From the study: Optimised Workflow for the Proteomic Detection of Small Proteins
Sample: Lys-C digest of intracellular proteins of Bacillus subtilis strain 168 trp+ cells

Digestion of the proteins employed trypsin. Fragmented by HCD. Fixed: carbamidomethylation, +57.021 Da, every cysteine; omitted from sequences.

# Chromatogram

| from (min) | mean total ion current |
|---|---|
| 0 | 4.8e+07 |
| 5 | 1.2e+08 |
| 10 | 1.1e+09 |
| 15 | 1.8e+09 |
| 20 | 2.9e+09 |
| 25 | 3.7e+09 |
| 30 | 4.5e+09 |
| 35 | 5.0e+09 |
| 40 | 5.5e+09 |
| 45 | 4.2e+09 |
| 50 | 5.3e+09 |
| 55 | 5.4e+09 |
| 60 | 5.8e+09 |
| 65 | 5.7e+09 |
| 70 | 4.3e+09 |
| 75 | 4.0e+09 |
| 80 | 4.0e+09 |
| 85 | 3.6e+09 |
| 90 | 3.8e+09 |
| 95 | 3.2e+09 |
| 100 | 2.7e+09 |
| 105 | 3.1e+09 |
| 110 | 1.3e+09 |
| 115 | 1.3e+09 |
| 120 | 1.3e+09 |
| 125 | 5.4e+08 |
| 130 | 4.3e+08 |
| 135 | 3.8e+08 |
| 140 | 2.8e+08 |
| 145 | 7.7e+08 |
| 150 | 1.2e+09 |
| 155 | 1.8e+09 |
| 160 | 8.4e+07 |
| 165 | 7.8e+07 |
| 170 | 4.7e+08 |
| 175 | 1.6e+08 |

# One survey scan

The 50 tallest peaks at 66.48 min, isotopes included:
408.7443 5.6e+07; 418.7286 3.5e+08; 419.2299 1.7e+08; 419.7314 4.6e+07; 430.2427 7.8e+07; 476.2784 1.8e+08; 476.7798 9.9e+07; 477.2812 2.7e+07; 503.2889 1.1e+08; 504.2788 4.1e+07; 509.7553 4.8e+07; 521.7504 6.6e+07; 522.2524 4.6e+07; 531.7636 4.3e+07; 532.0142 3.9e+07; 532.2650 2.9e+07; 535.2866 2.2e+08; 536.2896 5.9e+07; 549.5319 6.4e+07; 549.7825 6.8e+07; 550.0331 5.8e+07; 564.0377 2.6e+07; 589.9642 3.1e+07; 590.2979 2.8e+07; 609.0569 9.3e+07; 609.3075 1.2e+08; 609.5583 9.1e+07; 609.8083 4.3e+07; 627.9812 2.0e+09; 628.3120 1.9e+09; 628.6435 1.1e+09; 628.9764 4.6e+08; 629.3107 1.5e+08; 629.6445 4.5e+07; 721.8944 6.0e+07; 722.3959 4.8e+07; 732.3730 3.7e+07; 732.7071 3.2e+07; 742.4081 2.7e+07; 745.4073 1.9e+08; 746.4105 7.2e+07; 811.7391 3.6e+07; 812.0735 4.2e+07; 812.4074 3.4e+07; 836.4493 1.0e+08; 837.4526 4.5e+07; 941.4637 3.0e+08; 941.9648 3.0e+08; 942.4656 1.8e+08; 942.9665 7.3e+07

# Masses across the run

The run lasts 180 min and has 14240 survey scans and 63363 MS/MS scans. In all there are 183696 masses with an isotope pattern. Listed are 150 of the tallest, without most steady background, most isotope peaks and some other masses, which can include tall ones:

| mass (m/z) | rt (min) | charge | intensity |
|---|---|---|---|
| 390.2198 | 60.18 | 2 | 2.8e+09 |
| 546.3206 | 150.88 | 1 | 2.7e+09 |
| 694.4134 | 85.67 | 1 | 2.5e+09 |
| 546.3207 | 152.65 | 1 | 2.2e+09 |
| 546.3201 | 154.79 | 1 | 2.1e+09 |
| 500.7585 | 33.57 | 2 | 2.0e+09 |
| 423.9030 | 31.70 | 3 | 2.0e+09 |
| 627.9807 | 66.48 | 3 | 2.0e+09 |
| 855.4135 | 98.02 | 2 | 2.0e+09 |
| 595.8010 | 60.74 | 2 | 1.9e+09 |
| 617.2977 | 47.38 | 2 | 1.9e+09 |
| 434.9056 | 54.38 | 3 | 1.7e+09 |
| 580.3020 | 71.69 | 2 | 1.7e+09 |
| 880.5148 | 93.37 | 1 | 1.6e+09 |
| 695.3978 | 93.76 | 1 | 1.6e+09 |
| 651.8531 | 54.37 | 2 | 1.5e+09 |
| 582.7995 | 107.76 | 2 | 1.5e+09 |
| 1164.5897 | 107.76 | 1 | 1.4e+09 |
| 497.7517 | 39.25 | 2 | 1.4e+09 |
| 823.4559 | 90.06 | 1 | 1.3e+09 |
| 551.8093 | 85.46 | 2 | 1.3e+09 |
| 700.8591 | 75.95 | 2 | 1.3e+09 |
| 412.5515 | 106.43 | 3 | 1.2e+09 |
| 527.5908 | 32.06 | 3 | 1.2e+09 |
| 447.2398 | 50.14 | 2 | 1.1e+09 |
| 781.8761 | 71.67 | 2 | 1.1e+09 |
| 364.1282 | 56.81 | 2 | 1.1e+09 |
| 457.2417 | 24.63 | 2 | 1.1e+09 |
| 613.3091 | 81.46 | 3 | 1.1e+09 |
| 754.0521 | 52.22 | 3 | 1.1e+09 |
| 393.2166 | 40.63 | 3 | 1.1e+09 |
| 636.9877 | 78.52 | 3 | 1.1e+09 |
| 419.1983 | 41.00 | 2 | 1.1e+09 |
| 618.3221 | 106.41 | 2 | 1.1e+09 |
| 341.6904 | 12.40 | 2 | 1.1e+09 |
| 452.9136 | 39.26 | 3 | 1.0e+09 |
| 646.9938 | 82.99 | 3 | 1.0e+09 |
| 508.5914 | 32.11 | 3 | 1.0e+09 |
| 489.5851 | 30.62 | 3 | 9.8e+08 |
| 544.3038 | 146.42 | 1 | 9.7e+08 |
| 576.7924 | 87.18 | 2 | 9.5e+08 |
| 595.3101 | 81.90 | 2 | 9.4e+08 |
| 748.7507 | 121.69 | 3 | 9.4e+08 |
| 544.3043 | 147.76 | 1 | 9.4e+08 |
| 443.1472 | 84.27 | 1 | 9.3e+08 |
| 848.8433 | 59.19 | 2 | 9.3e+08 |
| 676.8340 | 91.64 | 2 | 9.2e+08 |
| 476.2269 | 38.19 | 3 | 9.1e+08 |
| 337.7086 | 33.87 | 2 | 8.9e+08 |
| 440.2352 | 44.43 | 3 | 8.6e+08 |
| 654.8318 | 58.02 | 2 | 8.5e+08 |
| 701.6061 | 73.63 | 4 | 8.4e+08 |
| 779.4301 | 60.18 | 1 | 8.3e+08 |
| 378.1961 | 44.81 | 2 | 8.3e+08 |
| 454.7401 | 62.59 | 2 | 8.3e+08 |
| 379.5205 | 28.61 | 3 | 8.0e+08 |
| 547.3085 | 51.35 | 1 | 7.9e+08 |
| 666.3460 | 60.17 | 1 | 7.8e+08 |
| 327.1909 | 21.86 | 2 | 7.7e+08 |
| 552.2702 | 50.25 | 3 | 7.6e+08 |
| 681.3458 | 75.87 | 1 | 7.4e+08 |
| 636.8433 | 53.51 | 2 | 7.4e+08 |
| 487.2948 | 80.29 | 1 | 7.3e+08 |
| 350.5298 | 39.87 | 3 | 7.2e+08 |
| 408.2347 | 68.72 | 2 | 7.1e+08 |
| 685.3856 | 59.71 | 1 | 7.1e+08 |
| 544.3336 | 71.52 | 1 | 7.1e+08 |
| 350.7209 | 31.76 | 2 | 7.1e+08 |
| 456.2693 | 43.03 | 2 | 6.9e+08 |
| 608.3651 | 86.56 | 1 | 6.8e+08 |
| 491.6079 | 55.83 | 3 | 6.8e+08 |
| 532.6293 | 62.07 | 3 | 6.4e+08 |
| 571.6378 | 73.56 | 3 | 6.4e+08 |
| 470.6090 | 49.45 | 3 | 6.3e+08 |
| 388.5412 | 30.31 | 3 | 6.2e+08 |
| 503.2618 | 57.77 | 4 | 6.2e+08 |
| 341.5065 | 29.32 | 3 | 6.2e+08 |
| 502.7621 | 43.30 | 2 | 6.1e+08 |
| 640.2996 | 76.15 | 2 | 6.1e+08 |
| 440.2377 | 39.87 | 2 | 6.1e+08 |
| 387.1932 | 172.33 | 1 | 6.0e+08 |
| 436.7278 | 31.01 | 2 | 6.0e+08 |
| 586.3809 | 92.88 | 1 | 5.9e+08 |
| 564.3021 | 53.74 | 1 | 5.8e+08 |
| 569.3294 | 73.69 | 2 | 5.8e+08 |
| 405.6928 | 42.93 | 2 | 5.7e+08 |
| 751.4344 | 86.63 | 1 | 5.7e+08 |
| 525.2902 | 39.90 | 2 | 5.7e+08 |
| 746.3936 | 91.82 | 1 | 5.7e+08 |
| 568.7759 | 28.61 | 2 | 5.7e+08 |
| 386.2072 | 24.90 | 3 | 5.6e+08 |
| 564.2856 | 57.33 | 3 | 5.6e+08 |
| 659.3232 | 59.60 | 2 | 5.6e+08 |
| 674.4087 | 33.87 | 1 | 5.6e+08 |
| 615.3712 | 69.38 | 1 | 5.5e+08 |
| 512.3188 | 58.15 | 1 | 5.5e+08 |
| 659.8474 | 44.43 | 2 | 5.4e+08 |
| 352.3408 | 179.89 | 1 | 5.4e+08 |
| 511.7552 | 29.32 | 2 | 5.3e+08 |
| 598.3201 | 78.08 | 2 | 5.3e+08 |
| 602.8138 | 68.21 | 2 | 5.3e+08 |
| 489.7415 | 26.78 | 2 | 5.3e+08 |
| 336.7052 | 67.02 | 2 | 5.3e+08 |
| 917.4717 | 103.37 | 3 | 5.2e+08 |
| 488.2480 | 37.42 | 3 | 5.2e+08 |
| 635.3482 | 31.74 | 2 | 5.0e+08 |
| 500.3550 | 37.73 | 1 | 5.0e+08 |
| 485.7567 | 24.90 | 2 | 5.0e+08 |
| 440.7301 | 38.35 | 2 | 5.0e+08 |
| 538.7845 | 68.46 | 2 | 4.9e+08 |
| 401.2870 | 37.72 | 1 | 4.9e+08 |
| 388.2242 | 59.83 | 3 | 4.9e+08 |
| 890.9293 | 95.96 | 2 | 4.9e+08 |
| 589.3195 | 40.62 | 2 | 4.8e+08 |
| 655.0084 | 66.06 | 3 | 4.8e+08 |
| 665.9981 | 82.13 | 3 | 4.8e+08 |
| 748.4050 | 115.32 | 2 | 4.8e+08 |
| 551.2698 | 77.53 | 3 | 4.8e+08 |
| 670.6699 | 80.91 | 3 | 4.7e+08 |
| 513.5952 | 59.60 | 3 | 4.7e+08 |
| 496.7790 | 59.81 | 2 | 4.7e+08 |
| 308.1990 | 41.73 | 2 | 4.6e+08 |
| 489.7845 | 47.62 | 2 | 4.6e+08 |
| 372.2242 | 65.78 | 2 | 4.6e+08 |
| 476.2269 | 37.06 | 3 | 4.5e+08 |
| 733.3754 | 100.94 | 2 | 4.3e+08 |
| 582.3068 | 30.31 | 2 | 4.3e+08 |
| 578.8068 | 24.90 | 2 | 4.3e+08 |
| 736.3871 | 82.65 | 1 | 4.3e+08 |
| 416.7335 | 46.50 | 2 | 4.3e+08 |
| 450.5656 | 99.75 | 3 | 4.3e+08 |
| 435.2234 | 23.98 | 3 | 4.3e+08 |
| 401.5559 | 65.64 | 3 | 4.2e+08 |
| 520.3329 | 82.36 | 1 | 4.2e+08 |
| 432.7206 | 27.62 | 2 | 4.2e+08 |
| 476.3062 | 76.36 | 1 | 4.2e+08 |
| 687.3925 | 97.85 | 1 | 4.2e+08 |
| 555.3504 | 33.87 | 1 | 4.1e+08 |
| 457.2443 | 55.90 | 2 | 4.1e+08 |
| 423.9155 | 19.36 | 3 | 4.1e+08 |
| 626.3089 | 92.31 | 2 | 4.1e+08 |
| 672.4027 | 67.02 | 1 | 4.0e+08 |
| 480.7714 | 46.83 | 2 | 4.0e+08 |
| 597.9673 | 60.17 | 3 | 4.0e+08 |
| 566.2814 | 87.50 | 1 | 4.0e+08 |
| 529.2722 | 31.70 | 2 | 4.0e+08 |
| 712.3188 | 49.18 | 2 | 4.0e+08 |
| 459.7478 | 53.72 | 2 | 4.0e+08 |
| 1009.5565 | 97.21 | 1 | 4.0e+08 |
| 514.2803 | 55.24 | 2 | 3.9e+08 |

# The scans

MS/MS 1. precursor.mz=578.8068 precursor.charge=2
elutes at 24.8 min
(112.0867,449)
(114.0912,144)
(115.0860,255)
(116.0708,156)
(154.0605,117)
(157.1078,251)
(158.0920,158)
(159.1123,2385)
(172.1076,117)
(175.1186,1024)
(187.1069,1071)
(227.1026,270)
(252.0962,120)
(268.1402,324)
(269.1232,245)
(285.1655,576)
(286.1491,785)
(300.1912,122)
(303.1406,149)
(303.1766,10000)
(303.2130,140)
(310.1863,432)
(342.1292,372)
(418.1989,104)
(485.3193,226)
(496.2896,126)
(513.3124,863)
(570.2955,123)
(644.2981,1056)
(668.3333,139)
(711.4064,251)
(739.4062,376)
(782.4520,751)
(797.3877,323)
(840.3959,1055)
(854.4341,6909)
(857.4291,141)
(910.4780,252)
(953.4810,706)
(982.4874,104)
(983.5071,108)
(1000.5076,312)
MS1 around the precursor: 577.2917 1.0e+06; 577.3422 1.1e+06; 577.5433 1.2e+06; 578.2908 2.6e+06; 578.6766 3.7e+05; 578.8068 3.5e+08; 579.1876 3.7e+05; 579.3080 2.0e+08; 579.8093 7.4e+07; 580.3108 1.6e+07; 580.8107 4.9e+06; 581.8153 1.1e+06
Top candidate: SVIGRPEDQR
Conf.: very high, 99%
Other candidates: none
Protein: Large ribosomal subunit protein uL30 (rpmD, P19947)
Fragment annotation: R-NH3 immonium (112.0867); y1-H2O+ (157.1078); y1-NH3+ (158.0920); a2+ (159.1123); y1+ (175.1186); b2+ (187.1069); PE internal (227.1026); y2-H2O+ (285.1655); y2-NH3+ (286.1491); b3+ (300.1912); y2+ (303.1766); PED internal (342.1292); y3+ (418.1989); a5+ (485.3193); b5-NH3+ (496.2896); b5+ (513.3124); parent-NH3++ (570.2955); y5+ (644.2981); b7+ (739.4062); y7-NH3+ (840.3959); b8+ (854.4341); y8-NH3+ (953.4810); b9+ (982.4874)

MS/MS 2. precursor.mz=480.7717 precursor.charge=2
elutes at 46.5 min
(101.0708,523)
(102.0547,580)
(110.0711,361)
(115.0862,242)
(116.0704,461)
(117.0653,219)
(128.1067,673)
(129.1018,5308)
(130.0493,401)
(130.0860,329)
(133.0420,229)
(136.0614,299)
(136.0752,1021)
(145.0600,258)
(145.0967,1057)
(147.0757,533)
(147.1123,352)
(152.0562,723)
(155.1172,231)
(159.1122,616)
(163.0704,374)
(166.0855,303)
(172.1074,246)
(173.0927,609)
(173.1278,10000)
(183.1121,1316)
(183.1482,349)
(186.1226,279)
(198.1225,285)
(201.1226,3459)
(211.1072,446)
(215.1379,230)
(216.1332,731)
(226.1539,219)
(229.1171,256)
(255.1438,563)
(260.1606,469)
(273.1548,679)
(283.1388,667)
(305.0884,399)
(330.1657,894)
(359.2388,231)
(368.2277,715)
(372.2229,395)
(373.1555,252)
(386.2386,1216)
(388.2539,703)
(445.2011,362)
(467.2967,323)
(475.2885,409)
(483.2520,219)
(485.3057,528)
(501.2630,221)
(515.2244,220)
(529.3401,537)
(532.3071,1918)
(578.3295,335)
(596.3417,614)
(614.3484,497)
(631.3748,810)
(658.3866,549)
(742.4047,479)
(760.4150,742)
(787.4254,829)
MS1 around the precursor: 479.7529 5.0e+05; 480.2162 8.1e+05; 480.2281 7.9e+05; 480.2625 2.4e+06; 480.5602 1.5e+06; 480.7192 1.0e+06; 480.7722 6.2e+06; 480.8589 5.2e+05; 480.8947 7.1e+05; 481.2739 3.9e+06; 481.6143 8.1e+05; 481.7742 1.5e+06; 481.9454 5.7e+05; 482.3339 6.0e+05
Top candidate: SIEVGSKLQ
Conf.: very high, 99%
Other candidates: none
Protein: Uncharacterized protein YabR (yabR, P37560)
Fragment annotation: Q immonium (101.0708); E immonium (102.0547); GS-CO internal (117.0653); y1-NH3+ (130.0493); GS internal (145.0600); y1+ (147.0757); a2+ (173.1278); b2-H2O+ (183.1121); SK-H2O internal (198.1225); b2+ (201.1226); EV-H2O internal (211.1072); SK internal (216.1332); EV internal (229.1171); GSK-H2O internal (255.1438); y2+ (260.1606); GSK internal (273.1548); b3+ (330.1657); VGSK internal (372.2229); GSKL internal (386.2386); y3+ (388.2539); y4+ (475.2885); y5+ (532.3071); y6-NH3+ (614.3484); y6+ (631.3748); y7-H2O+ (742.4047); y7+ (760.4150)

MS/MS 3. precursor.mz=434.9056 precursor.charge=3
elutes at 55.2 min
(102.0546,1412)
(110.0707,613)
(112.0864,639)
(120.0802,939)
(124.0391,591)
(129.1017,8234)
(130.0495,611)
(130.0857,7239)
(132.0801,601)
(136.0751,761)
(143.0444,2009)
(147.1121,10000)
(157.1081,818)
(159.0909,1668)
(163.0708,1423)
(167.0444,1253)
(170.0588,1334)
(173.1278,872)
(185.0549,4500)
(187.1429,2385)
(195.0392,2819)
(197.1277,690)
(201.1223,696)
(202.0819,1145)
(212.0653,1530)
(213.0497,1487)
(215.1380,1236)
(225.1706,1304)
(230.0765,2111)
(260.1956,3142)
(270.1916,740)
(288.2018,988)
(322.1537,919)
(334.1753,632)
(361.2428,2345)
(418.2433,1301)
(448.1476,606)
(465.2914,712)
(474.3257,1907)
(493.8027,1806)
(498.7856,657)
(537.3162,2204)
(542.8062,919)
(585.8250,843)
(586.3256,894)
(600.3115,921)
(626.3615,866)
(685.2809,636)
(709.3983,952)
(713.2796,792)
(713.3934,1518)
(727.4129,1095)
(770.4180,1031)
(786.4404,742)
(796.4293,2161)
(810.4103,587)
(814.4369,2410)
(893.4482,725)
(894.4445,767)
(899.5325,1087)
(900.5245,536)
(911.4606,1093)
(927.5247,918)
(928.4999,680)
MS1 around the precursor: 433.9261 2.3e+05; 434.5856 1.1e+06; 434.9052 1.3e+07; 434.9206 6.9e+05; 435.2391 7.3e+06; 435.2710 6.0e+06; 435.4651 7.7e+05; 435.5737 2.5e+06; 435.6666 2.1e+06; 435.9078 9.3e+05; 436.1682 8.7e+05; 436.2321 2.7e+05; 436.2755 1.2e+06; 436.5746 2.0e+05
Top candidate: DNSGAREVLTIK
Conf.: very high, 99%
Other candidates: none
Protein: Large ribosomal subunit protein uL14 (rplN, P12875)
Fragment annotation: E immonium (102.0546); R-NH3 immonium (112.0864); y1-H2O+ (129.1017); y1-NH3+ (130.0857); y1+ (147.1121); a2+ (202.0819); b2-H2O+ (212.0653); b2-NH3+ (213.0497); b2+ (230.0765); y2+ (260.1956); y3+ (361.2428); y8++ (465.2914); y4+ (474.3257); y9++ (493.8027); y10++ (537.3162); y11-NH3++ (585.8250); y11-NH3++ iso1 (586.3256); b7-NH3+ (713.2796)

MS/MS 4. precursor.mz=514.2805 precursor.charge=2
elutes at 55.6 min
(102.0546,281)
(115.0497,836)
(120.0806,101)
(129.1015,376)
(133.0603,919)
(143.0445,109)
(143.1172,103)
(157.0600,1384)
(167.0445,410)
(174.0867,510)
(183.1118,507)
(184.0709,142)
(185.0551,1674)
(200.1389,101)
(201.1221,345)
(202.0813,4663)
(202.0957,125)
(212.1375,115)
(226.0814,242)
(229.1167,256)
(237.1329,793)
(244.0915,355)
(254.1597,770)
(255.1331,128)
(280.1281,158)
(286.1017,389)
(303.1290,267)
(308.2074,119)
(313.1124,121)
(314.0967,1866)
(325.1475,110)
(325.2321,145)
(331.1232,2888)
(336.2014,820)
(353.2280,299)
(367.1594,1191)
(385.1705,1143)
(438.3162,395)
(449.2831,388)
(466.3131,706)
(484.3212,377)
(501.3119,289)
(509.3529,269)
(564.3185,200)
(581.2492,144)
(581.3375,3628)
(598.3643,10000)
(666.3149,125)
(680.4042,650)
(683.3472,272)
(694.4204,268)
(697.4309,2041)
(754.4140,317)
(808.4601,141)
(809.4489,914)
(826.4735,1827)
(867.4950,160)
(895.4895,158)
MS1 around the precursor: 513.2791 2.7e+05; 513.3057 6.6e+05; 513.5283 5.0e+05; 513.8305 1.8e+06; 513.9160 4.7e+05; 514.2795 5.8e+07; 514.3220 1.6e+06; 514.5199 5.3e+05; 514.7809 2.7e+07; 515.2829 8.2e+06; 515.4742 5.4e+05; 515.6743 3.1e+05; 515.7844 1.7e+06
Top candidate: SNEVPRVLN
Conf.: very high, 99%
Other candidates: none
Protein: Small ribosomal subunit protein uS8 (rpsH, P12879)
Fragment annotation: E immonium (102.0546); y1-H2O+ (115.0497); y1+ (133.0603); a2+ (174.0867); b2-H2O+ (184.0709); b2-NH3+ (185.0551); b2+ (202.0813); NE-H2O internal (226.0814); y2-NH3+ (229.1167); NE internal (244.0915); PR internal (254.1597); a3+ (303.1290); b3-H2O+ (313.1124); b3-NH3+ (314.0967); b3+ (331.1232); VPR internal (353.2280); PRVL internal (466.3131); y4+ (501.3119); y5-NH3+ (581.3375); y5+ (598.3643); b6-NH3+ (666.3149); y6-NH3+ (680.4042); b6+ (683.3472); y6+ (697.4309); y7-H2O+ (808.4601); y7-NH3+ (809.4489); y7+ (826.4735); a8+ (867.4950); b8+ (895.4895)

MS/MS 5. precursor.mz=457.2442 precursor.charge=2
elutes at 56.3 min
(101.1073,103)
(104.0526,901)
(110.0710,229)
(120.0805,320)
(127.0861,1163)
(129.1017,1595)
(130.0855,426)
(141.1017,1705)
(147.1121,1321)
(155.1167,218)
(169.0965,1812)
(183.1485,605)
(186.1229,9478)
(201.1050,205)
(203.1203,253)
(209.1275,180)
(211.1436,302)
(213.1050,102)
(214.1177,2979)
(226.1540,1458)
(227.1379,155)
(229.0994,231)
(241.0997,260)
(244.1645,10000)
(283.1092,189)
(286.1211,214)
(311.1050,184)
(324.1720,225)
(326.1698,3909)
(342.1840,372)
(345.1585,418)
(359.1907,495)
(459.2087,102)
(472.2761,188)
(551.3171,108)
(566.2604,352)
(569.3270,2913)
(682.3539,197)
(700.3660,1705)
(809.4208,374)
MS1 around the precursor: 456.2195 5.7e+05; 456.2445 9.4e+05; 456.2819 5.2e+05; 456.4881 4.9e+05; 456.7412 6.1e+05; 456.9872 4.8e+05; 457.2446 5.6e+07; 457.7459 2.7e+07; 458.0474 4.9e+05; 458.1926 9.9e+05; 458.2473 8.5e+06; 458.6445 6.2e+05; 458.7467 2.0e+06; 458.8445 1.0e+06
Top candidate: NVMPLDPK
Conf.: very high, 99%
Other candidates: none
Protein: Large ribosomal subunit protein uL24 (rplX, P0CI78)
Fragment annotation: K immonium (101.1073); M immonium (104.0526); y1-H2O+ (129.1017); y1-NH3+ (130.0855); y1+ (147.1121); PL-CO internal (183.1485); a2+ (186.1229); MP-CO internal (201.1050); PL internal (211.1436); b2+ (214.1177); y2-H2O+ (226.1540); y2-NH3+ (227.1379); MP internal (229.0994); y2+ (244.1645); PLD internal (326.1698); MPL internal (342.1840); b3+ (345.1585); y3+ (359.1907); y4+ (472.2761); y5-H2O+ (551.3171); y5+ (569.3270); y6-H2O+ (682.3539); y6+ (700.3660)

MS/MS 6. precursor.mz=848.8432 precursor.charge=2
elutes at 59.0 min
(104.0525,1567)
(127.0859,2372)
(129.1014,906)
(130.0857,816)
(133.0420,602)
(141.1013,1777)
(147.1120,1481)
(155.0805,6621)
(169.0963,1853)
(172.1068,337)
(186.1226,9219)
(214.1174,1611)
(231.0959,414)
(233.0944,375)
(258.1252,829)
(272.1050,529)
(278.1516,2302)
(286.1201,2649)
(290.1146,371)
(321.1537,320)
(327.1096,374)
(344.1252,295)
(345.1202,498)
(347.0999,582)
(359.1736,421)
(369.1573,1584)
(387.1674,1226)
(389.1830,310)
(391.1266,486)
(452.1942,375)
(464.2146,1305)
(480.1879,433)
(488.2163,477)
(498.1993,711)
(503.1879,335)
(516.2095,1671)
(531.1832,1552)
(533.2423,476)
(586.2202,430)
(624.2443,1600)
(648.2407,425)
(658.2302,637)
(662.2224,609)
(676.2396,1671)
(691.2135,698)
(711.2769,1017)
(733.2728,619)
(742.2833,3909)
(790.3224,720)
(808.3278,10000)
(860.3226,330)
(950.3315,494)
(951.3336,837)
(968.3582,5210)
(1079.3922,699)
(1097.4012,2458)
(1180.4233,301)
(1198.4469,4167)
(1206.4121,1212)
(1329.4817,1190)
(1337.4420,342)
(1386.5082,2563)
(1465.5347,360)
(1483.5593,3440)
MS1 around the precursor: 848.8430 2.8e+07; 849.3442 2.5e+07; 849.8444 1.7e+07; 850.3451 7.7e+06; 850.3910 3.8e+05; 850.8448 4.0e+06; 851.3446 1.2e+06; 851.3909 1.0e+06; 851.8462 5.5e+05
Top candidate: NVPGMTECPSCGEMK
Conf.: very high, 99%
Other candidates: none
Protein: Large ribosomal subunit protein bL32 (rpmF, O34687)
Fragment annotation: M immonium (104.0525); PG-CO internal (127.0859); y1-H2O+ (129.1014); y1-NH3+ (130.0857); C(cam) immonium (133.0420); y1+ (147.1120); PG internal (155.0805); a2+ (186.1226); b2+ (214.1174); TE internal (231.0959); MT internal (233.0944); GMT-H2O internal (272.1050); y2+ (278.1516); PGM internal (286.1201); GMT internal (290.1146); CPS-H2O internal (327.1096); CPS internal (345.1202); CGE internal (347.0999); PGMT internal (387.1674); y3-H2O+ (389.1830); TEC internal (391.1266); y4+ (464.2146); PGMTE internal (516.2095); PSCGE internal (531.1832); y5+ (624.2443); PSCGEM internal (662.2224); PGMTEC internal (676.2396); y6+ (711.2769); y13-H2O++ (733.2728); y13++ (742.2833); y7-H2O+ (790.3224); y7+ (808.3278); y8-NH3+ (951.3336); y8+ (968.3582); y9-H2O+ (1079.3922); y9+ (1097.4012); y10+ (1198.4469); y11+ (1329.4817); y12+ (1386.5082); y13+ (1483.5593)

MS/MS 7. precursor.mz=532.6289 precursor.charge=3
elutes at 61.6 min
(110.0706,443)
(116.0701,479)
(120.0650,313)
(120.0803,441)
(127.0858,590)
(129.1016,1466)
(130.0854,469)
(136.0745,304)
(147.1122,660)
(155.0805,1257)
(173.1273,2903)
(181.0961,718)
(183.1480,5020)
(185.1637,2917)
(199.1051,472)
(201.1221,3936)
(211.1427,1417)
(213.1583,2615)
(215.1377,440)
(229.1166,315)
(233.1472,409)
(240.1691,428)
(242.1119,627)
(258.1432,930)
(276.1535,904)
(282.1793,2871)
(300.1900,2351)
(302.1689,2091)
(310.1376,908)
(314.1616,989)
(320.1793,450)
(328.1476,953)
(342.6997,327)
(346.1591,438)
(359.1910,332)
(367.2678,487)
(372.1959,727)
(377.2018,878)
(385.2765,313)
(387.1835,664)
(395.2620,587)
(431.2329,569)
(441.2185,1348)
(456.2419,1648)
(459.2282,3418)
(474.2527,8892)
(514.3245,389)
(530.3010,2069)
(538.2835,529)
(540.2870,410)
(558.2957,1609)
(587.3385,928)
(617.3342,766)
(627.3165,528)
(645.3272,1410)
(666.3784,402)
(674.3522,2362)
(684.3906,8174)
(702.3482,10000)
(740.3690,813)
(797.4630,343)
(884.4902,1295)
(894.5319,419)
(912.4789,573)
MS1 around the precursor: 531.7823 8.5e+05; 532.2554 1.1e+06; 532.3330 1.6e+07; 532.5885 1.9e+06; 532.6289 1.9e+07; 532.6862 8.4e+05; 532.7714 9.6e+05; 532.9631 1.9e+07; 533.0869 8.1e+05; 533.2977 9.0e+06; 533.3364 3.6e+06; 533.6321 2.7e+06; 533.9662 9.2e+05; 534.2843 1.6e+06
Top candidate: RSGASVSGPIPLPTEK
Conf.: very high, 99%
Other candidates: none
Protein: Small ribosomal subunit protein uS10 (rpsJ, P21471)
Fragment annotation: GP-CO internal (127.0858); y1-H2O+ (129.1016); y1-NH3+ (130.0854); y1+ (147.1122); GP internal (155.0805); PT-H2O internal (181.0961); PI-CO internal (183.1480); PT internal (199.1051); PI internal (211.1427); y4-NH3++ (229.1166); SGP internal (242.1119); y2-H2O+ (258.1432); y2+ (276.1535); PTE-H2O internal (310.1376); b7-H2O++ (314.1616); PTE internal (328.1476); y6++ (342.6997); y3-H2O+ (359.1910); b4+ (372.1959); y3+ (377.2018); a5+ (431.2329); b5-H2O+ (441.2185); y4-H2O+ (456.2419); b5+ (459.2282); y4+ (474.2527); a6+ (530.3010); PLPTE internal (538.2835); b6-H2O+ (540.2870); b6+ (558.2957); y5+ (587.3385); a7+ (617.3342); b7-H2O+ (627.3165); b7+ (645.3272); y6-H2O+ (666.3784); a8+ (674.3522); y6+ (684.3906); b8+ (702.3482); y7+ (797.4630); a10+ (884.4902); y8+ (894.5319); b10+ (912.4789)

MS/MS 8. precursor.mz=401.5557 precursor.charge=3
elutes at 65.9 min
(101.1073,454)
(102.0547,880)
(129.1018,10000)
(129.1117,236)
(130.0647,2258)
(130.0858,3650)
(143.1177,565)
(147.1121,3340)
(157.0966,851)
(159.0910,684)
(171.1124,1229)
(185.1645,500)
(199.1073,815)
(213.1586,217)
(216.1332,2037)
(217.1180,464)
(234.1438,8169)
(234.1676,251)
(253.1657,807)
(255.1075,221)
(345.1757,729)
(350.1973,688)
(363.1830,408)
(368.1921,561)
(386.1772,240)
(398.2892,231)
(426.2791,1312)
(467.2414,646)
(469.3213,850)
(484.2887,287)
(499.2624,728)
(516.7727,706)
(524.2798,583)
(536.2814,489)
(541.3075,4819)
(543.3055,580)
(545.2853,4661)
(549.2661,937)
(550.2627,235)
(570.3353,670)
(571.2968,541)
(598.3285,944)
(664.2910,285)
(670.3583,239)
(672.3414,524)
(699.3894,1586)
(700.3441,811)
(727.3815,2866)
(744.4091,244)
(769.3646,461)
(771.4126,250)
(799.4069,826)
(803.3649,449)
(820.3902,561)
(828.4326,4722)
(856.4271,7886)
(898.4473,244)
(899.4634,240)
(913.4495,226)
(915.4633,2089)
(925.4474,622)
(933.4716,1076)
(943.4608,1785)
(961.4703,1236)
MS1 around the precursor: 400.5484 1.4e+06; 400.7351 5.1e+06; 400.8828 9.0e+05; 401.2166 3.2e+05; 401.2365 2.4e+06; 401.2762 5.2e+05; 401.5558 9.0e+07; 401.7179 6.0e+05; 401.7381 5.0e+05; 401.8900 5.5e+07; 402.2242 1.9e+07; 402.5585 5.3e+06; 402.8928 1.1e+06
Top candidate: IGVIRDWESK
Conf.: very high, 99%
Other candidates: none
Protein: Small ribosomal subunit protein uS3 (rpsC, P21465)
Fragment annotation: K immonium (101.1073); E immonium (102.0547); y1-H2O+ (129.1018); R immonium (129.1117); y1-NH3+ (130.0858); a2+ (143.1177); y1+ (147.1121); W immonium (159.0910); b2+ (171.1124); y2-H2O+ (216.1332); y2-NH3+ (217.1180); y2+ (234.1438); y3-H2O+ (345.1757); y3+ (363.1830); GVIR internal (426.2791); y7++ (467.2414); VIRD internal (484.2887); y8++ (516.7727); y9-H2O++ (536.2814); y9++ (545.2853); y4+ (549.2661); IRDW internal (571.2968); y5+ (664.2910); y6-NH3+ (803.3649); y6+ (820.3902); y7-H2O+ (915.4633); y7+ (933.4716)

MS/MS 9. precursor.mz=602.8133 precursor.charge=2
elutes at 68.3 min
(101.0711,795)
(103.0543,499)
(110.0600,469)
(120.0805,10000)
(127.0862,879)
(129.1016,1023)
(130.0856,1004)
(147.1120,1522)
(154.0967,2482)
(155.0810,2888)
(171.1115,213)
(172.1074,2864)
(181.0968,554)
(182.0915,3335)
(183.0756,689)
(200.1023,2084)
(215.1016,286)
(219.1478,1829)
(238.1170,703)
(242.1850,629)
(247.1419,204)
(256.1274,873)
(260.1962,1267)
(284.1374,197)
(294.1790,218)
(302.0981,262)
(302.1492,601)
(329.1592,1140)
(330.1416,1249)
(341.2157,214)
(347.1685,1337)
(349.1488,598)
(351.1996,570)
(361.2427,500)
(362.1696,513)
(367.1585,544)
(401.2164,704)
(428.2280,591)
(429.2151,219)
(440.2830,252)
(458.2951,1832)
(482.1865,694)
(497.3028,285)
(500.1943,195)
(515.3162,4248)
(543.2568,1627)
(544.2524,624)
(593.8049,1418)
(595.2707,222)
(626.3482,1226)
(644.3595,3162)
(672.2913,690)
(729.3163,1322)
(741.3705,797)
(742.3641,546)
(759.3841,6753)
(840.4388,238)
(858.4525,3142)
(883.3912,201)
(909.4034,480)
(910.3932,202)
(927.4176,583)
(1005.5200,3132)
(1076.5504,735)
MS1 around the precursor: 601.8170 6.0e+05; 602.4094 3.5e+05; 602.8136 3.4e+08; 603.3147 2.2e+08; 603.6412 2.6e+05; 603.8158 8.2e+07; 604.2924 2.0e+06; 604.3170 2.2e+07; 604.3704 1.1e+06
Top candidate: QAFVDEGPTLK
Conf.: very high, 99%
Other candidates: none
Protein: Large ribosomal subunit protein uL22 (rplV, P42060)
Fragment annotation: a1+ (101.0711); F immonium (120.0805); GP-CO internal (127.0862); y1-H2O+ (129.1016); y1-NH3+ (130.0856); y1+ (147.1120); GP internal (155.0810); a2+ (172.1074); b2-H2O+ (182.0915); b2-NH3+ (183.0756); b2+ (200.1023); VD internal (215.1016); FV-CO internal (219.1478); GPT-H2O internal (238.1170); y2-H2O+ (242.1850); FV internal (247.1419); GPT internal (256.1274); y2+ (260.1962); DEG internal (302.0981); b3-H2O+ (329.1592); b3-NH3+ (330.1416); b3+ (347.1685); y3+ (361.2427); FVD internal (362.1696); b4-H2O+ (428.2280); b4-NH3+ (429.2151); y4-H2O+ (440.2830); y4+ (458.2951); y5-H2O+ (497.3028); y5+ (515.3162); b5-H2O+ (543.2568); parent-H2O++ (593.8049); y6-H2O+ (626.3482); y6+ (644.3595); b6-H2O+ (672.2913); b7-H2O+ (729.3163); y7-H2O+ (741.3705); y7-NH3+ (742.3641); y7+ (759.3841); y8-H2O+ (840.4388); y8+ (858.4525); b9-H2O+ (927.4176); y9+ (1005.5200); y10+ (1076.5504)

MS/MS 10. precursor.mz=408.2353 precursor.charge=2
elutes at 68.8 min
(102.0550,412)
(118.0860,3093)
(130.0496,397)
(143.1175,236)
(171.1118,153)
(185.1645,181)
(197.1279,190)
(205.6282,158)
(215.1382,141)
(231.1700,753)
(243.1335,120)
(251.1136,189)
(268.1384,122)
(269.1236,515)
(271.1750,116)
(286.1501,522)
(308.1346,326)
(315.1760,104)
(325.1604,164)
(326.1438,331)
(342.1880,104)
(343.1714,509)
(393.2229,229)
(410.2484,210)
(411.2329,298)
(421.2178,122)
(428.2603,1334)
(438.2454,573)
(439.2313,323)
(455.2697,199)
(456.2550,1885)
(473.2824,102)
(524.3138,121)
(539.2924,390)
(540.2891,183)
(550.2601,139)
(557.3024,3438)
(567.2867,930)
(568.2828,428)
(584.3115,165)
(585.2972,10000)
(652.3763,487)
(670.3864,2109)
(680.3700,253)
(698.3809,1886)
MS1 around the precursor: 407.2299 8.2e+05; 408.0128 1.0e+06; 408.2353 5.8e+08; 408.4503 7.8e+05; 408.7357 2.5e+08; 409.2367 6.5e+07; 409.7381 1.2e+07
Top candidate: ERIDAIV
Conf.: moderate, 80%
Other candidates: none of these, very low, 20%
Protein: Malate dehydrogenase (mdh, P49814), if the peptide is right
Fragment annotation: a1+ (102.0550); y1+ (118.0860); y2+ (231.1700); b2-H2O+ (268.1384); b2-NH3+ (269.1236); b2+ (286.1501); RIDA internal (456.2550); a5+ (557.3024); b5-H2O+ (567.2867); b5+ (585.2972); a6+ (670.3864); b6-H2O+ (680.3700); b6+ (698.3809)

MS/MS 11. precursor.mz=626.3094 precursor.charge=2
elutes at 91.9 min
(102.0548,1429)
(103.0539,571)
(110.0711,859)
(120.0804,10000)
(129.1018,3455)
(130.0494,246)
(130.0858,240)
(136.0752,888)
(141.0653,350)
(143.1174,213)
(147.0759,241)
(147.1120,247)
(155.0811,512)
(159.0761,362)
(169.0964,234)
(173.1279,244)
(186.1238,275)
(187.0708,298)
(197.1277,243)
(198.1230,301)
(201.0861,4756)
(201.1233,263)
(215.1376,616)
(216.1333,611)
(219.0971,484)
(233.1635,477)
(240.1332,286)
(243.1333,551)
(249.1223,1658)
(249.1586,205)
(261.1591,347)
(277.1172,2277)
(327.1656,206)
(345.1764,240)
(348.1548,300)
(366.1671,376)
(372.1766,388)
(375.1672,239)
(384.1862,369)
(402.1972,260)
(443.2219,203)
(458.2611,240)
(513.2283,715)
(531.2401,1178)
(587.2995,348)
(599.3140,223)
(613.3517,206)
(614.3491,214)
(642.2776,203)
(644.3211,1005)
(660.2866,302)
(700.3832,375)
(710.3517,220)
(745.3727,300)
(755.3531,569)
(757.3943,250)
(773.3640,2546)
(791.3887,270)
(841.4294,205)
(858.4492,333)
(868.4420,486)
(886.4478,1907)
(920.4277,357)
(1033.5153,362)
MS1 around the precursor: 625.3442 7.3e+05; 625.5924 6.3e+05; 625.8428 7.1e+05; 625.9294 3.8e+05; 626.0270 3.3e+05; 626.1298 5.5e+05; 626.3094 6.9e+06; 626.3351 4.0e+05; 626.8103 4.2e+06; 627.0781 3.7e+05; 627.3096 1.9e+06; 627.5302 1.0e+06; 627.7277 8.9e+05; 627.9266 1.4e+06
Top candidate: ADSKEIEIFEA
Conf.: very high, 99%
Other candidates: none
Protein: Large ribosomal subunit protein uL23 (rplW, P42924)
Fragment annotation: E immonium (102.0548); F immonium (120.0804); a2+ (159.0761); b2+ (187.0708); SK-H2O internal (198.1230); y2-H2O+ (201.0861); EI-CO internal (215.1376); SK internal (216.1333); y2+ (219.0971); IF-CO internal (233.1635); EI internal (243.1333); FE-CO internal (249.1223); IF internal (261.1591); FE internal (277.1172); SKE-H2O internal (327.1656); SKE internal (345.1764); y3-H2O+ (348.1548); y3+ (366.1671); EIE internal (372.1766); b4-H2O+ (384.1862); b4+ (402.1972); SKEI internal (458.2611); b5-H2O+ (513.2283); b5+ (531.2401); b6+ (644.3211); a7+ (745.3727); b7-H2O+ (755.3531); b7+ (773.3640); a8+ (858.4492); b8-H2O+ (868.4420); b8+ (886.4478); b9+ (1033.5153)

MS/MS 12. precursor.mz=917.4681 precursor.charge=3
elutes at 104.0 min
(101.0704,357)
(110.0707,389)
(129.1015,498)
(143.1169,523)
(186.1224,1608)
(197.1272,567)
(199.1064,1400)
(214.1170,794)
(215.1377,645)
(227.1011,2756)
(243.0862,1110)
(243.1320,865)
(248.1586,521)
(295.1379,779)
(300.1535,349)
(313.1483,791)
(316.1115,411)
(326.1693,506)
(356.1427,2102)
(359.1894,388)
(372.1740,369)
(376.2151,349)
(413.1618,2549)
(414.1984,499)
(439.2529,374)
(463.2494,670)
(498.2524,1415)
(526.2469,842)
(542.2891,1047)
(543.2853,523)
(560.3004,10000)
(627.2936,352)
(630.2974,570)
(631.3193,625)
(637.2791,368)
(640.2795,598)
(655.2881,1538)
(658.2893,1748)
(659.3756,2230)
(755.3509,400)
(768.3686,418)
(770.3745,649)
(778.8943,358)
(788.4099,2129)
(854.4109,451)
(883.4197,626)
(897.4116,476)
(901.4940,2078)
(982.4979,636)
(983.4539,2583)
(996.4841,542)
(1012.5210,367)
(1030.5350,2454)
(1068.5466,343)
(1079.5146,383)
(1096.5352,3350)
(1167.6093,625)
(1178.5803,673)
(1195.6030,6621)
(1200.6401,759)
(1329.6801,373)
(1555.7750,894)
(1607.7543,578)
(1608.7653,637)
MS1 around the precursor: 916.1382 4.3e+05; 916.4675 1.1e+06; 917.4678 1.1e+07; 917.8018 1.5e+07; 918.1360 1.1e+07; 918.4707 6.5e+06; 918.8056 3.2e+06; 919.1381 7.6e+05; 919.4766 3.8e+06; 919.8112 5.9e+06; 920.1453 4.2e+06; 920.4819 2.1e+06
Top candidate: NVGYSHPVEIVPEEGIEIEVPSQTK
Conf.: very high, 99%
Other candidates: none
Protein: Large ribosomal subunit protein uL6 (rplF, P46898)
Fragment annotation: Q immonium (101.0704); H immonium (110.0707); y1-H2O+ (129.1015); a2+ (186.1224); PV internal (197.1272); PE-CO internal (199.1064); b2+ (214.1170); EI-CO internal (215.1377); PE internal (227.1011); EI internal (243.1320); y2+ (248.1586); PSQ-H2O internal (295.1379); EGI internal (300.1535); PSQ internal (313.1483); EEG internal (316.1115); PVE internal (326.1693); PEE internal (356.1427); y3-NH3+ (359.1894); EIE internal (372.1740); y3+ (376.2151); PEEG internal (413.1618); PSQT internal (414.1984); PVEI internal (439.2529); y4+ (463.2494); PEEGI internal (526.2469); y5-H2O+ (542.2891); y5+ (560.3004); a6+ (630.2974); b6-H2O+ (640.2795); PEEGIE internal (655.2881); b6+ (658.2893); y7+ (788.4099); b8+ (854.4109); y8+ (901.4940); b9+ (983.4539); y9-H2O+ (1012.5210); y9+ (1030.5350); a10+ (1068.5466); b10-NH3+ (1079.5146); b10+ (1096.5352); a11+ (1167.6093); b11-NH3+ (1178.5803); b11+ (1195.6030); y11+ (1200.6401); y12+ (1329.6801); y14+ (1555.7750); b15+ (1607.7543); b15+ iso1 (1608.7653)

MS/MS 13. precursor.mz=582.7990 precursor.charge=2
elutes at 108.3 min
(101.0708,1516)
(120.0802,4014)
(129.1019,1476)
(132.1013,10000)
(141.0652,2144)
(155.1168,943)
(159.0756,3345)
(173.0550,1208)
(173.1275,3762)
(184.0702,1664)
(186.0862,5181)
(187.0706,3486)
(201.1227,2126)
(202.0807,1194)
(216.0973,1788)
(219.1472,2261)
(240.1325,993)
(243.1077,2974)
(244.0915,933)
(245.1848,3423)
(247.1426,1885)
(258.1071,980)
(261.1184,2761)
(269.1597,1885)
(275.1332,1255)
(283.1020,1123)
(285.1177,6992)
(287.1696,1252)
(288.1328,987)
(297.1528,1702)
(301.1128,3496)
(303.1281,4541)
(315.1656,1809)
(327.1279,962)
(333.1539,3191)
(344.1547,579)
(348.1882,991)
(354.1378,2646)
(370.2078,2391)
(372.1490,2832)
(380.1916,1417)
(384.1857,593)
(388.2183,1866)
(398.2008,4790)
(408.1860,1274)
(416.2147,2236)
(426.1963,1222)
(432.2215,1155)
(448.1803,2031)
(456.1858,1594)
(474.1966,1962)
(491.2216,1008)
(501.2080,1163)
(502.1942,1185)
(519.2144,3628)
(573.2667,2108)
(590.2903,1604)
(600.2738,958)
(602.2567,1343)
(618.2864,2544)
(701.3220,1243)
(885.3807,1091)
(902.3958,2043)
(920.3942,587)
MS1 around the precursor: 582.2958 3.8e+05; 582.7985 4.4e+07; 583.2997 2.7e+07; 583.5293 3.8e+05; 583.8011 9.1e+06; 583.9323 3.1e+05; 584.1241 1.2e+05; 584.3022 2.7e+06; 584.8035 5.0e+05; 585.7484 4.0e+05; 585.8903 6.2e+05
Top candidate: ADGQFVTGGSIL
Conf.: very high, 99%
Other candidates: none
Protein: Large ribosomal subunit protein bL27 (rpmA, P05657)
Fragment annotation: Q immonium (101.0708); F immonium (120.0802); y1+ (132.1013); a2+ (159.0756); GGS-H2O internal (184.0702); b2+ (187.0706); GGS internal (202.0807); a3+ (216.0973); b3+ (244.0915); y2+ (245.1848); DGQ internal (301.1128); TGGS internal (303.1281); VTGG internal (315.1656); GQF internal (333.1539); a4+ (344.1547); FVT internal (348.1882); b4-H2O+ (354.1378); b4+ (372.1490); GQFV internal (432.2215); DGQF internal (448.1803); a5+ (491.2216); b5-H2O+ (501.2080); b5-NH3+ (502.1942); b5+ (519.2144); a6+ (590.2903); b6-H2O+ (600.2738); b6+ (618.2864); b7-H2O+ (701.3220); b10-H2O+ (902.3958)

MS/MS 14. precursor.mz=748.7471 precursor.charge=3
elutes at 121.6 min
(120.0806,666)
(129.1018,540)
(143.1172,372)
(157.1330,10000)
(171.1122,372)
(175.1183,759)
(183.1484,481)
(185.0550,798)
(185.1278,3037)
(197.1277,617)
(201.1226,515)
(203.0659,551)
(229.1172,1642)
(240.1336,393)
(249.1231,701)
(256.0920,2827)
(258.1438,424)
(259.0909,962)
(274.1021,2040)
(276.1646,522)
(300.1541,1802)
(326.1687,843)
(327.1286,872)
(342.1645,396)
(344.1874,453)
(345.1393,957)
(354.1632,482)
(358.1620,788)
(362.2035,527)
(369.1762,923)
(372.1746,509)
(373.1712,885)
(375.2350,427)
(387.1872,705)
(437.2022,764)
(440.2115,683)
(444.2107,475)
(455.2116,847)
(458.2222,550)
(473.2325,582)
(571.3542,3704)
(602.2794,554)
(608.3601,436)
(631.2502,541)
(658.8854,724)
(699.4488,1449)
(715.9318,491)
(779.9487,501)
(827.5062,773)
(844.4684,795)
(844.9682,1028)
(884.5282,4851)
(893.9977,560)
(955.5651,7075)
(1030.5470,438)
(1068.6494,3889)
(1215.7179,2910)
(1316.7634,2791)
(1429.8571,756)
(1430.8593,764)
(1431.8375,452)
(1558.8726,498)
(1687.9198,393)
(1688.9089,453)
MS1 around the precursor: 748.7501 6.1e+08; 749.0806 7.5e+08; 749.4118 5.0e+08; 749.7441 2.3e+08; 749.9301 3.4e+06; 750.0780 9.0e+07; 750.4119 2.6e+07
Top candidate: AIDSAVEELTFIAGQKPVVTR
Conf.: very high, 99%
Other candidates: none
Protein: Large ribosomal subunit protein uL5 (rplE, P12877)
Fragment annotation: F immonium (120.0806); AV-CO internal (143.1172); a2+ (157.1330); AV internal (171.1122); y1+ (175.1183); DS-H2O internal (185.0550); b2+ (185.1278); PV internal (197.1277); VT internal (201.1226); DS internal (203.0659); ID internal (229.1172); SAV-H2O internal (240.1336); TF internal (249.1231); DSA-H2O internal (256.0920); SAV internal (258.1438); EE internal (259.0909); DSA internal (274.1021); y2+ (276.1646); b3+ (300.1541); EEL-H2O internal (354.1632); VEE internal (358.1620); LTF internal (362.2035); b4-H2O+ (369.1762); EEL internal (372.1746); DSAV internal (373.1712); y3+ (375.2350); b4+ (387.1872); b5-H2O+ (440.2115); b5+ (458.2222); y5+ (571.3542); y11++ (608.3601); y12++ (658.8854); y6+ (699.4488); y14++ (779.9487); y7+ (827.5062); y15++ (844.4684); y15++ iso1 (844.9682); y8+ (884.5282); y16++ (893.9977); y9+ (955.5651); y19++ (1030.5470); y10+ (1068.6494); y11+ (1215.7179); y12+ (1316.7634); y13+ (1429.8571); y13+ iso1 (1430.8593); y15+ (1687.9198); y15+ iso1 (1688.9089)

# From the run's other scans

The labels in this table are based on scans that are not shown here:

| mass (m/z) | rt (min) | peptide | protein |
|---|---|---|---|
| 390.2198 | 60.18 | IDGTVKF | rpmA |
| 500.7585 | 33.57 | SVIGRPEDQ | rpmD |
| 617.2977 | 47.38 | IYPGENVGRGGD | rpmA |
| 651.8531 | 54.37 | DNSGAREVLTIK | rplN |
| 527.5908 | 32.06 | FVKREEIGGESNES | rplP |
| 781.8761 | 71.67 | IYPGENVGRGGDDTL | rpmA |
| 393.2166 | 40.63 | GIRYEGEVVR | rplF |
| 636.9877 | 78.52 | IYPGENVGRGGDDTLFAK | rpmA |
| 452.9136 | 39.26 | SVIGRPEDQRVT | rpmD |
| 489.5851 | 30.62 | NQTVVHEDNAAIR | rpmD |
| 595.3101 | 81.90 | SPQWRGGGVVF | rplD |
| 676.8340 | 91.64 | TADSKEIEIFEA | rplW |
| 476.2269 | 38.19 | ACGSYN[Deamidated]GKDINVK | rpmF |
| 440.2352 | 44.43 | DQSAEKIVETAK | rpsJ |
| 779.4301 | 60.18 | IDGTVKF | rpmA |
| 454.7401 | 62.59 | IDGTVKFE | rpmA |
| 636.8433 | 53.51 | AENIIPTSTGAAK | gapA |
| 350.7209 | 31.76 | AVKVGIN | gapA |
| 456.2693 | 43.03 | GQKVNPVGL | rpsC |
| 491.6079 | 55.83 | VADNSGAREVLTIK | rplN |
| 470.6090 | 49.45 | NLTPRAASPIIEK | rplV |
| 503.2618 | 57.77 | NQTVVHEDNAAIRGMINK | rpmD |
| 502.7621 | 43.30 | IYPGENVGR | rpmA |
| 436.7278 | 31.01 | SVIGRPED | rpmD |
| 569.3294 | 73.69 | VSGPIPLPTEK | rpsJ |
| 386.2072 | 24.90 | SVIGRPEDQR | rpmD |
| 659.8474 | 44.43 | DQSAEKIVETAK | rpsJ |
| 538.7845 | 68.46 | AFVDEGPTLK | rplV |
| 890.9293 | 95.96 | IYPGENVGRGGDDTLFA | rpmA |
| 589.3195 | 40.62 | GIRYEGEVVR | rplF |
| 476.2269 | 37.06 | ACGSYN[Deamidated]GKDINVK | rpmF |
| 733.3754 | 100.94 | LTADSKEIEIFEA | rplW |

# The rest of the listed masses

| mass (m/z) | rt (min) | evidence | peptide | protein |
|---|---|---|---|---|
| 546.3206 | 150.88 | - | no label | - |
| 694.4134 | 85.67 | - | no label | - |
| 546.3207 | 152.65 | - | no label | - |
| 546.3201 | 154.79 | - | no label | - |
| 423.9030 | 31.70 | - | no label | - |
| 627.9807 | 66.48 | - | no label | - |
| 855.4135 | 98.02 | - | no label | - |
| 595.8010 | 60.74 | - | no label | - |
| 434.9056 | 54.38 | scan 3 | DNSGAREVLTIK | rplN |
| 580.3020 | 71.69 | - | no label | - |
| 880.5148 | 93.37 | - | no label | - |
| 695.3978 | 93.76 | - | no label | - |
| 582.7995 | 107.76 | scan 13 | ADGQFVTGGSIL | rpmA |
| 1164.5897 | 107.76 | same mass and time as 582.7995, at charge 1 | ADGQFVTGGSIL | rpmA |
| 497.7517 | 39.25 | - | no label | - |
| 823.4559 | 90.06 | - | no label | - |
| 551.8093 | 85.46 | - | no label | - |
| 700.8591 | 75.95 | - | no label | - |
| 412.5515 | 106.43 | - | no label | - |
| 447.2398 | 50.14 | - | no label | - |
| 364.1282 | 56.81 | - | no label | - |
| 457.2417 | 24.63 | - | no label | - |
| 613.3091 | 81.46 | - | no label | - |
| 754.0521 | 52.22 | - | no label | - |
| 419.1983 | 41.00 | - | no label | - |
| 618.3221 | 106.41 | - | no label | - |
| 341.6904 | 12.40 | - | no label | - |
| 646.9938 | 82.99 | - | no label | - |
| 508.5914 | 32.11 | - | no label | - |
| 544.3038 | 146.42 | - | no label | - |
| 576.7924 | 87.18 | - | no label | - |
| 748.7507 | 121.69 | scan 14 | AIDSAVEELTFIAGQKPVVTR | rplE |
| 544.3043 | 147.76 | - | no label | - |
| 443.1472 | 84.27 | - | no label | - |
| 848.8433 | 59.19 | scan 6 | NVPGMTECPSCGEMK | rpmF |
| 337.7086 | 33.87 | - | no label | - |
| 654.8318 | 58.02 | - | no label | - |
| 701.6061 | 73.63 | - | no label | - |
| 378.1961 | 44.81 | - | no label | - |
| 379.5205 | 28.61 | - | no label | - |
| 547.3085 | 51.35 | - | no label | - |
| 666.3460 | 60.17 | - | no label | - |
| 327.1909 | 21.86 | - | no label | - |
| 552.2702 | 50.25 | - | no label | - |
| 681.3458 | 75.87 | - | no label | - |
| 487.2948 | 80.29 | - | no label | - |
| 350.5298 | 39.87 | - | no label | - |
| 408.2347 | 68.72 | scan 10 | ERIDAIV (uncertain) | mdh, if the peptide is right |
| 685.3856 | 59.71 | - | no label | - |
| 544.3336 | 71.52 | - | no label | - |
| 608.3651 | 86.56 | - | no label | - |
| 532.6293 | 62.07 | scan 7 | RSGASVSGPIPLPTEK | rpsJ |
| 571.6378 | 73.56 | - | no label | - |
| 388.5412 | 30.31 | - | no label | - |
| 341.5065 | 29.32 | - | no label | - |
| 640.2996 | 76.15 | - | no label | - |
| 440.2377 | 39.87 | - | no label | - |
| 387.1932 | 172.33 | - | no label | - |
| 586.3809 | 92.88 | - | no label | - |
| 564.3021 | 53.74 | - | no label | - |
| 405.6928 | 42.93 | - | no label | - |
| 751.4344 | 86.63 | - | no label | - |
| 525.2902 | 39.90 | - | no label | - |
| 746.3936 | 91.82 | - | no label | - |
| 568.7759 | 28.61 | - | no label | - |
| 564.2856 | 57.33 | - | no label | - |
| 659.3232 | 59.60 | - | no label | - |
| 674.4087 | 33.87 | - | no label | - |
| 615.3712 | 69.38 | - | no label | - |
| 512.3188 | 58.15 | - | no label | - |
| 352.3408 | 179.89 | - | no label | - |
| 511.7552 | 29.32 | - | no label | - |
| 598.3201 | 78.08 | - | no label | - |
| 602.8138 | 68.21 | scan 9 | QAFVDEGPTLK | rplV |
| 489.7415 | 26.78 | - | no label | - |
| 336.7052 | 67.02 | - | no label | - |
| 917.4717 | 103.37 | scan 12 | NVGYSHPVEIVPEEGIEIEVPSQTK | rplF |
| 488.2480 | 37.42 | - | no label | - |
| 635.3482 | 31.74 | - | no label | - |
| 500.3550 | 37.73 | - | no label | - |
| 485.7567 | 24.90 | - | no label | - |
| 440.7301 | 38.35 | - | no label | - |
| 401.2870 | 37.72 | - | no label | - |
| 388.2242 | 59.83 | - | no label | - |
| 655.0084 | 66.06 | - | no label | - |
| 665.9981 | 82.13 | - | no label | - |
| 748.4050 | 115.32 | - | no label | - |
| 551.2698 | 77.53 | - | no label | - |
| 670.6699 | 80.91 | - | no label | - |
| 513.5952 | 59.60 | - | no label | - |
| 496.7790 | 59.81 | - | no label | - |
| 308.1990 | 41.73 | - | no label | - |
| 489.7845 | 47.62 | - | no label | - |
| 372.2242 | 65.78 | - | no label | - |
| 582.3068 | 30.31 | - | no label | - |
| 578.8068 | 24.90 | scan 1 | SVIGRPEDQR | rpmD |
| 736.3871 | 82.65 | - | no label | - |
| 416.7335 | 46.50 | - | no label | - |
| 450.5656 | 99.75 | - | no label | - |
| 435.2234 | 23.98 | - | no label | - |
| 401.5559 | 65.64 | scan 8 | IGVIRDWESK | rpsC |
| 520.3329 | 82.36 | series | probably an ethoxylated polymer, one of a series with steps of C2H4O | - |
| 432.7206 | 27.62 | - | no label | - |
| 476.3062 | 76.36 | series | probably an ethoxylated polymer, one of a series with steps of C2H4O | - |
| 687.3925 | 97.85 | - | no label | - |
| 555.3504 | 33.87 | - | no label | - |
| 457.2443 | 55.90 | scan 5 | NVMPLDPK | rplX |
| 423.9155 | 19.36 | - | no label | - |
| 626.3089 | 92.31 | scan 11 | ADSKEIEIFEA | rplW |
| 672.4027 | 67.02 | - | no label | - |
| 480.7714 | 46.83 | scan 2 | SIEVGSKLQ | yabR |
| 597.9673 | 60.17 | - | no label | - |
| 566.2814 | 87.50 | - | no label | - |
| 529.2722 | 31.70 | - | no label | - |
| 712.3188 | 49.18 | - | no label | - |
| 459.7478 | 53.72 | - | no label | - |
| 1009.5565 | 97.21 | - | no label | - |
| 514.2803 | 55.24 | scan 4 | SNEVPRVLN | rpsH |

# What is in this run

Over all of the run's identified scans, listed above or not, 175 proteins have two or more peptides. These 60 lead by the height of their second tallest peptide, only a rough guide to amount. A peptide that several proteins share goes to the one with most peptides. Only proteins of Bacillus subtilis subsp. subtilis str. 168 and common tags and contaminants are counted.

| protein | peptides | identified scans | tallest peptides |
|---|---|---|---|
| Large ribosomal subunit protein bL27 (rpmA, P05657) | 37 | 95 | 2.8e+09 1.9e+09 1.5e+09 |
| Large ribosomal subunit protein uL30 (rpmD, P19947) | 42 | 84 | 2.0e+09 1.0e+09 9.8e+08 |
| Large ribosomal subunit protein bL32 (rpmF, O34687) | 16 | 89 | 9.3e+08 9.1e+08 1.6e+08 |
| Large ribosomal subunit protein uL4 (rplD, P42921) | 38 | 82 | 9.4e+08 9.0e+08 8.5e+07 |
| Glyceraldehyde-3-phosphate dehydrogenase 1 (gapA, P09124) | 88 | 164 | 7.4e+08 7.1e+08 2.8e+08 |
| Large ribosomal subunit protein uL14 (rplN, P12875) | 45 | 88 | 1.7e+09 6.8e+08 3.3e+08 |
| Small ribosomal subunit protein uS10 (rpsJ, P21471) | 56 | 121 | 8.6e+08 6.4e+08 5.8e+08 |
| Large ribosomal subunit protein uL22 (rplV, P42060) | 49 | 86 | 6.3e+08 5.3e+08 4.9e+08 |
| Large ribosomal subunit protein uL6 (rplF, P46898) | 83 | 286 | 1.1e+09 5.2e+08 3.4e+08 |
| Large ribosomal subunit protein uL23 (rplW, P42924) | 38 | 89 | 9.2e+08 4.3e+08 4.1e+08 |
| Small ribosomal subunit protein uS3 (rpsC, P21465) | 27 | 42 | 6.9e+08 4.2e+08 5.3e+07 |
| Large ribosomal subunit protein uL24 (rplX, P0CI78) | 40 | 82 | 4.1e+08 3.9e+08 2.5e+08 |
| Cold shock protein CspC (cspC, P39158) | 11 | 41 | 3.6e+08 3.4e+08 4.6e+07 |
| Small ribosomal subunit protein uS8 (rpsH, P12879) | 37 | 52 | 3.9e+08 3.2e+08 1.5e+08 |
| Large ribosomal subunit protein uL16 (rplP, P14577) | 18 | 36 | 1.2e+09 2.9e+08 1.7e+08 |
| Small ribosomal subunit protein uS12 (rpsL, P21472) | 31 | 57 | 3.5e+08 2.8e+08 1.4e+08 |
| Large ribosomal subunit protein uL5 (rplE, P12877) | 105 | 271 | 9.4e+08 2.7e+08 2.7e+08 |
| Small ribosomal subunit protein uS9 (rpsI, P21470) | 16 | 21 | 2.8e+08 2.6e+08 8.6e+07 |
| Cold shock protein CspD (cspD, P51777) | 3 | 79 | 2.4e+08 2.3e+08 1.9e+08 |
| Large ribosomal subunit protein uL3 (rplC, P42920) | 31 | 50 | 2.3e+08 1.9e+08 1.7e+08 |
| Large ribosomal subunit protein uL15 (rplO, P19946) | 21 | 29 | 3.1e+08 1.6e+08 8.5e+07 |
| Large ribosomal subunit protein uL29 (rpmC, P12873) | 13 | 23 | 1.6e+08 1.6e+08 1.1e+08 |
| Cold shock protein CspB (cspB, P32081) | 8 | 95 | 2.3e+08 1.5e+08 1.0e+08 |
| Small ribosomal subunit protein bS16 (rpsP, P21474) | 29 | 58 | 2.7e+08 1.5e+08 1.4e+08 |
| Small ribosomal subunit protein uS17 (rpsQ, P12874) | 25 | 48 | 2.6e+08 1.4e+08 3.0e+07 |
| Chaperonin GroEL (groEL, P28598) | 52 | 89 | 1.7e+08 1.2e+08 9.5e+07 |
| Thioredoxin (trxA, P14949) | 5 | 15 | 1.2e+08 1.2e+08 7.4e+06 |
| Translation initiation factor IF-3 (infC, P55872) | 22 | 30 | 1.0e+08 8.7e+07 2.5e+07 |
| ATP synthase subunit delta (atpH, P37811) | 14 | 16 | 9.9e+07 8.6e+07 5.9e+07 |
| Large ribosomal subunit protein bL17 (rplQ, P20277) | 30 | 51 | 2.4e+08 8.5e+07 8.5e+07 |
| Small ribosomal subunit protein uS14B (rpsN1, P12878) | 6 | 23 | 1.3e+08 7.9e+07 7.7e+07 |
| Small ribosomal subunit protein uS7 (rpsG, P21469) | 26 | 36 | 1.2e+08 7.8e+07 2.9e+07 |
| Large ribosomal subunit protein uL18 (rplR, P46899) | 23 | 30 | 1.3e+08 7.2e+07 5.4e+07 |
| Large ribosomal subunit protein uL10 (rplJ, P42923) | 22 | 35 | 6.7e+07 6.2e+07 5.1e+07 |
| Elongation factor Tu (tuf, P33166) | 22 | 31 | 1.3e+08 6.1e+07 4.8e+07 |
| Small ribosomal subunit protein bS20 (rpsT, P21477) | 22 | 34 | 1.8e+08 6.0e+07 5.1e+07 |
| Small ribosomal subunit protein uS2 (rpsB, P21464) | 29 | 41 | 1.6e+08 5.3e+07 1.5e+07 |
| Uncharacterized protein YabR (yabR, P37560) | 16 | 25 | 4.0e+08 4.7e+07 3.5e+07 |
| Small ribosomal subunit protein bS21 (rpsU, P21478) | 9 | 12 | 5.1e+07 4.7e+07 4.2e+07 |
| Large ribosomal subunit protein bL33A (rpmGA, P56849) | 7 | 13 | 8.1e+07 4.6e+07 1.3e+07 |
| RNA-binding protein YlxQ (rulQ, P32729) | 6 | 6 | 4.5e+07 4.3e+07 3.6e+07 |
| Small ribosomal subunit protein bS6 (rpsF, P21468) | 8 | 12 | 4.6e+07 4.2e+07 2.2e+07 |
| Large ribosomal subunit protein bL12 (rplL, P02394) | 8 | 21 | 4.2e+07 3.9e+07 2.0e+07 |
| Large ribosomal subunit protein uL11 (rplK, Q06796) | 28 | 42 | 1.3e+08 3.8e+07 2.7e+07 |
| Transition state regulatory protein AbrB (abrB, P08874) | 24 | 45 | 6.5e+07 3.7e+07 3.7e+07 |
| UPF0291 protein YnzC (ynzC, O31818) | 11 | 16 | 5.3e+07 3.7e+07 2.7e+07 |
| Large ribosomal subunit protein uL13 (rplM, P70974) | 19 | 30 | 5.8e+07 3.4e+07 2.3e+07 |
| Small ribosomal subunit protein uS13 (rpsM, P20282) | 11 | 17 | 7.9e+07 3.4e+07 2.7e+07 |
| Large ribosomal subunit protein bL31 (rpmE, Q03223) | 16 | 20 | 3.5e+07 3.1e+07 1.6e+07 |
| Arginine biosynthesis bifunctional protein ArgJ (argJ, P36843) | 7 | 8 | 6.0e+07 3.1e+07 1.0e+07 |
| Small ribosomal subunit protein uS11 (rpsK, P04969) | 23 | 33 | 3.0e+07 2.9e+07 2.9e+07 |
| Protein YukE (yukE, C0SP85) | 4 | 7 | 4.6e+07 2.9e+07 2.1e+07 |
| Large ribosomal subunit protein uL1 (rplA, Q06797) | 26 | 34 | 4.9e+07 2.8e+07 2.5e+07 |
| Small ribosomal subunit protein uS5 (rpsE, P21467) | 13 | 17 | 9.0e+07 2.8e+07 2.0e+07 |
| Ribosome-binding factor A (rbfA, P32731) | 6 | 8 | 4.1e+07 2.8e+07 1.1e+07 |
| Pyruvate kinase (pyk, P80885) | 11 | 14 | 5.8e+07 2.6e+07 9.8e+06 |
| Trigger factor (tig, P80698) | 9 | 13 | 7.1e+07 2.5e+07 1.1e+07 |
| General stress protein 13 (yugI, P80870) | 8 | 13 | 5.6e+07 2.5e+07 1.0e+07 |
| RQC P-site tRNA stabilizing factor (rqcP, P37557) | 6 | 12 | 5.3e+07 2.4e+07 1.5e+07 |
| Small ribosomal subunit protein bS1 homolog (ypfD, P38494) | 5 | 10 | 3.5e+07 2.4e+07 2.2e+07 |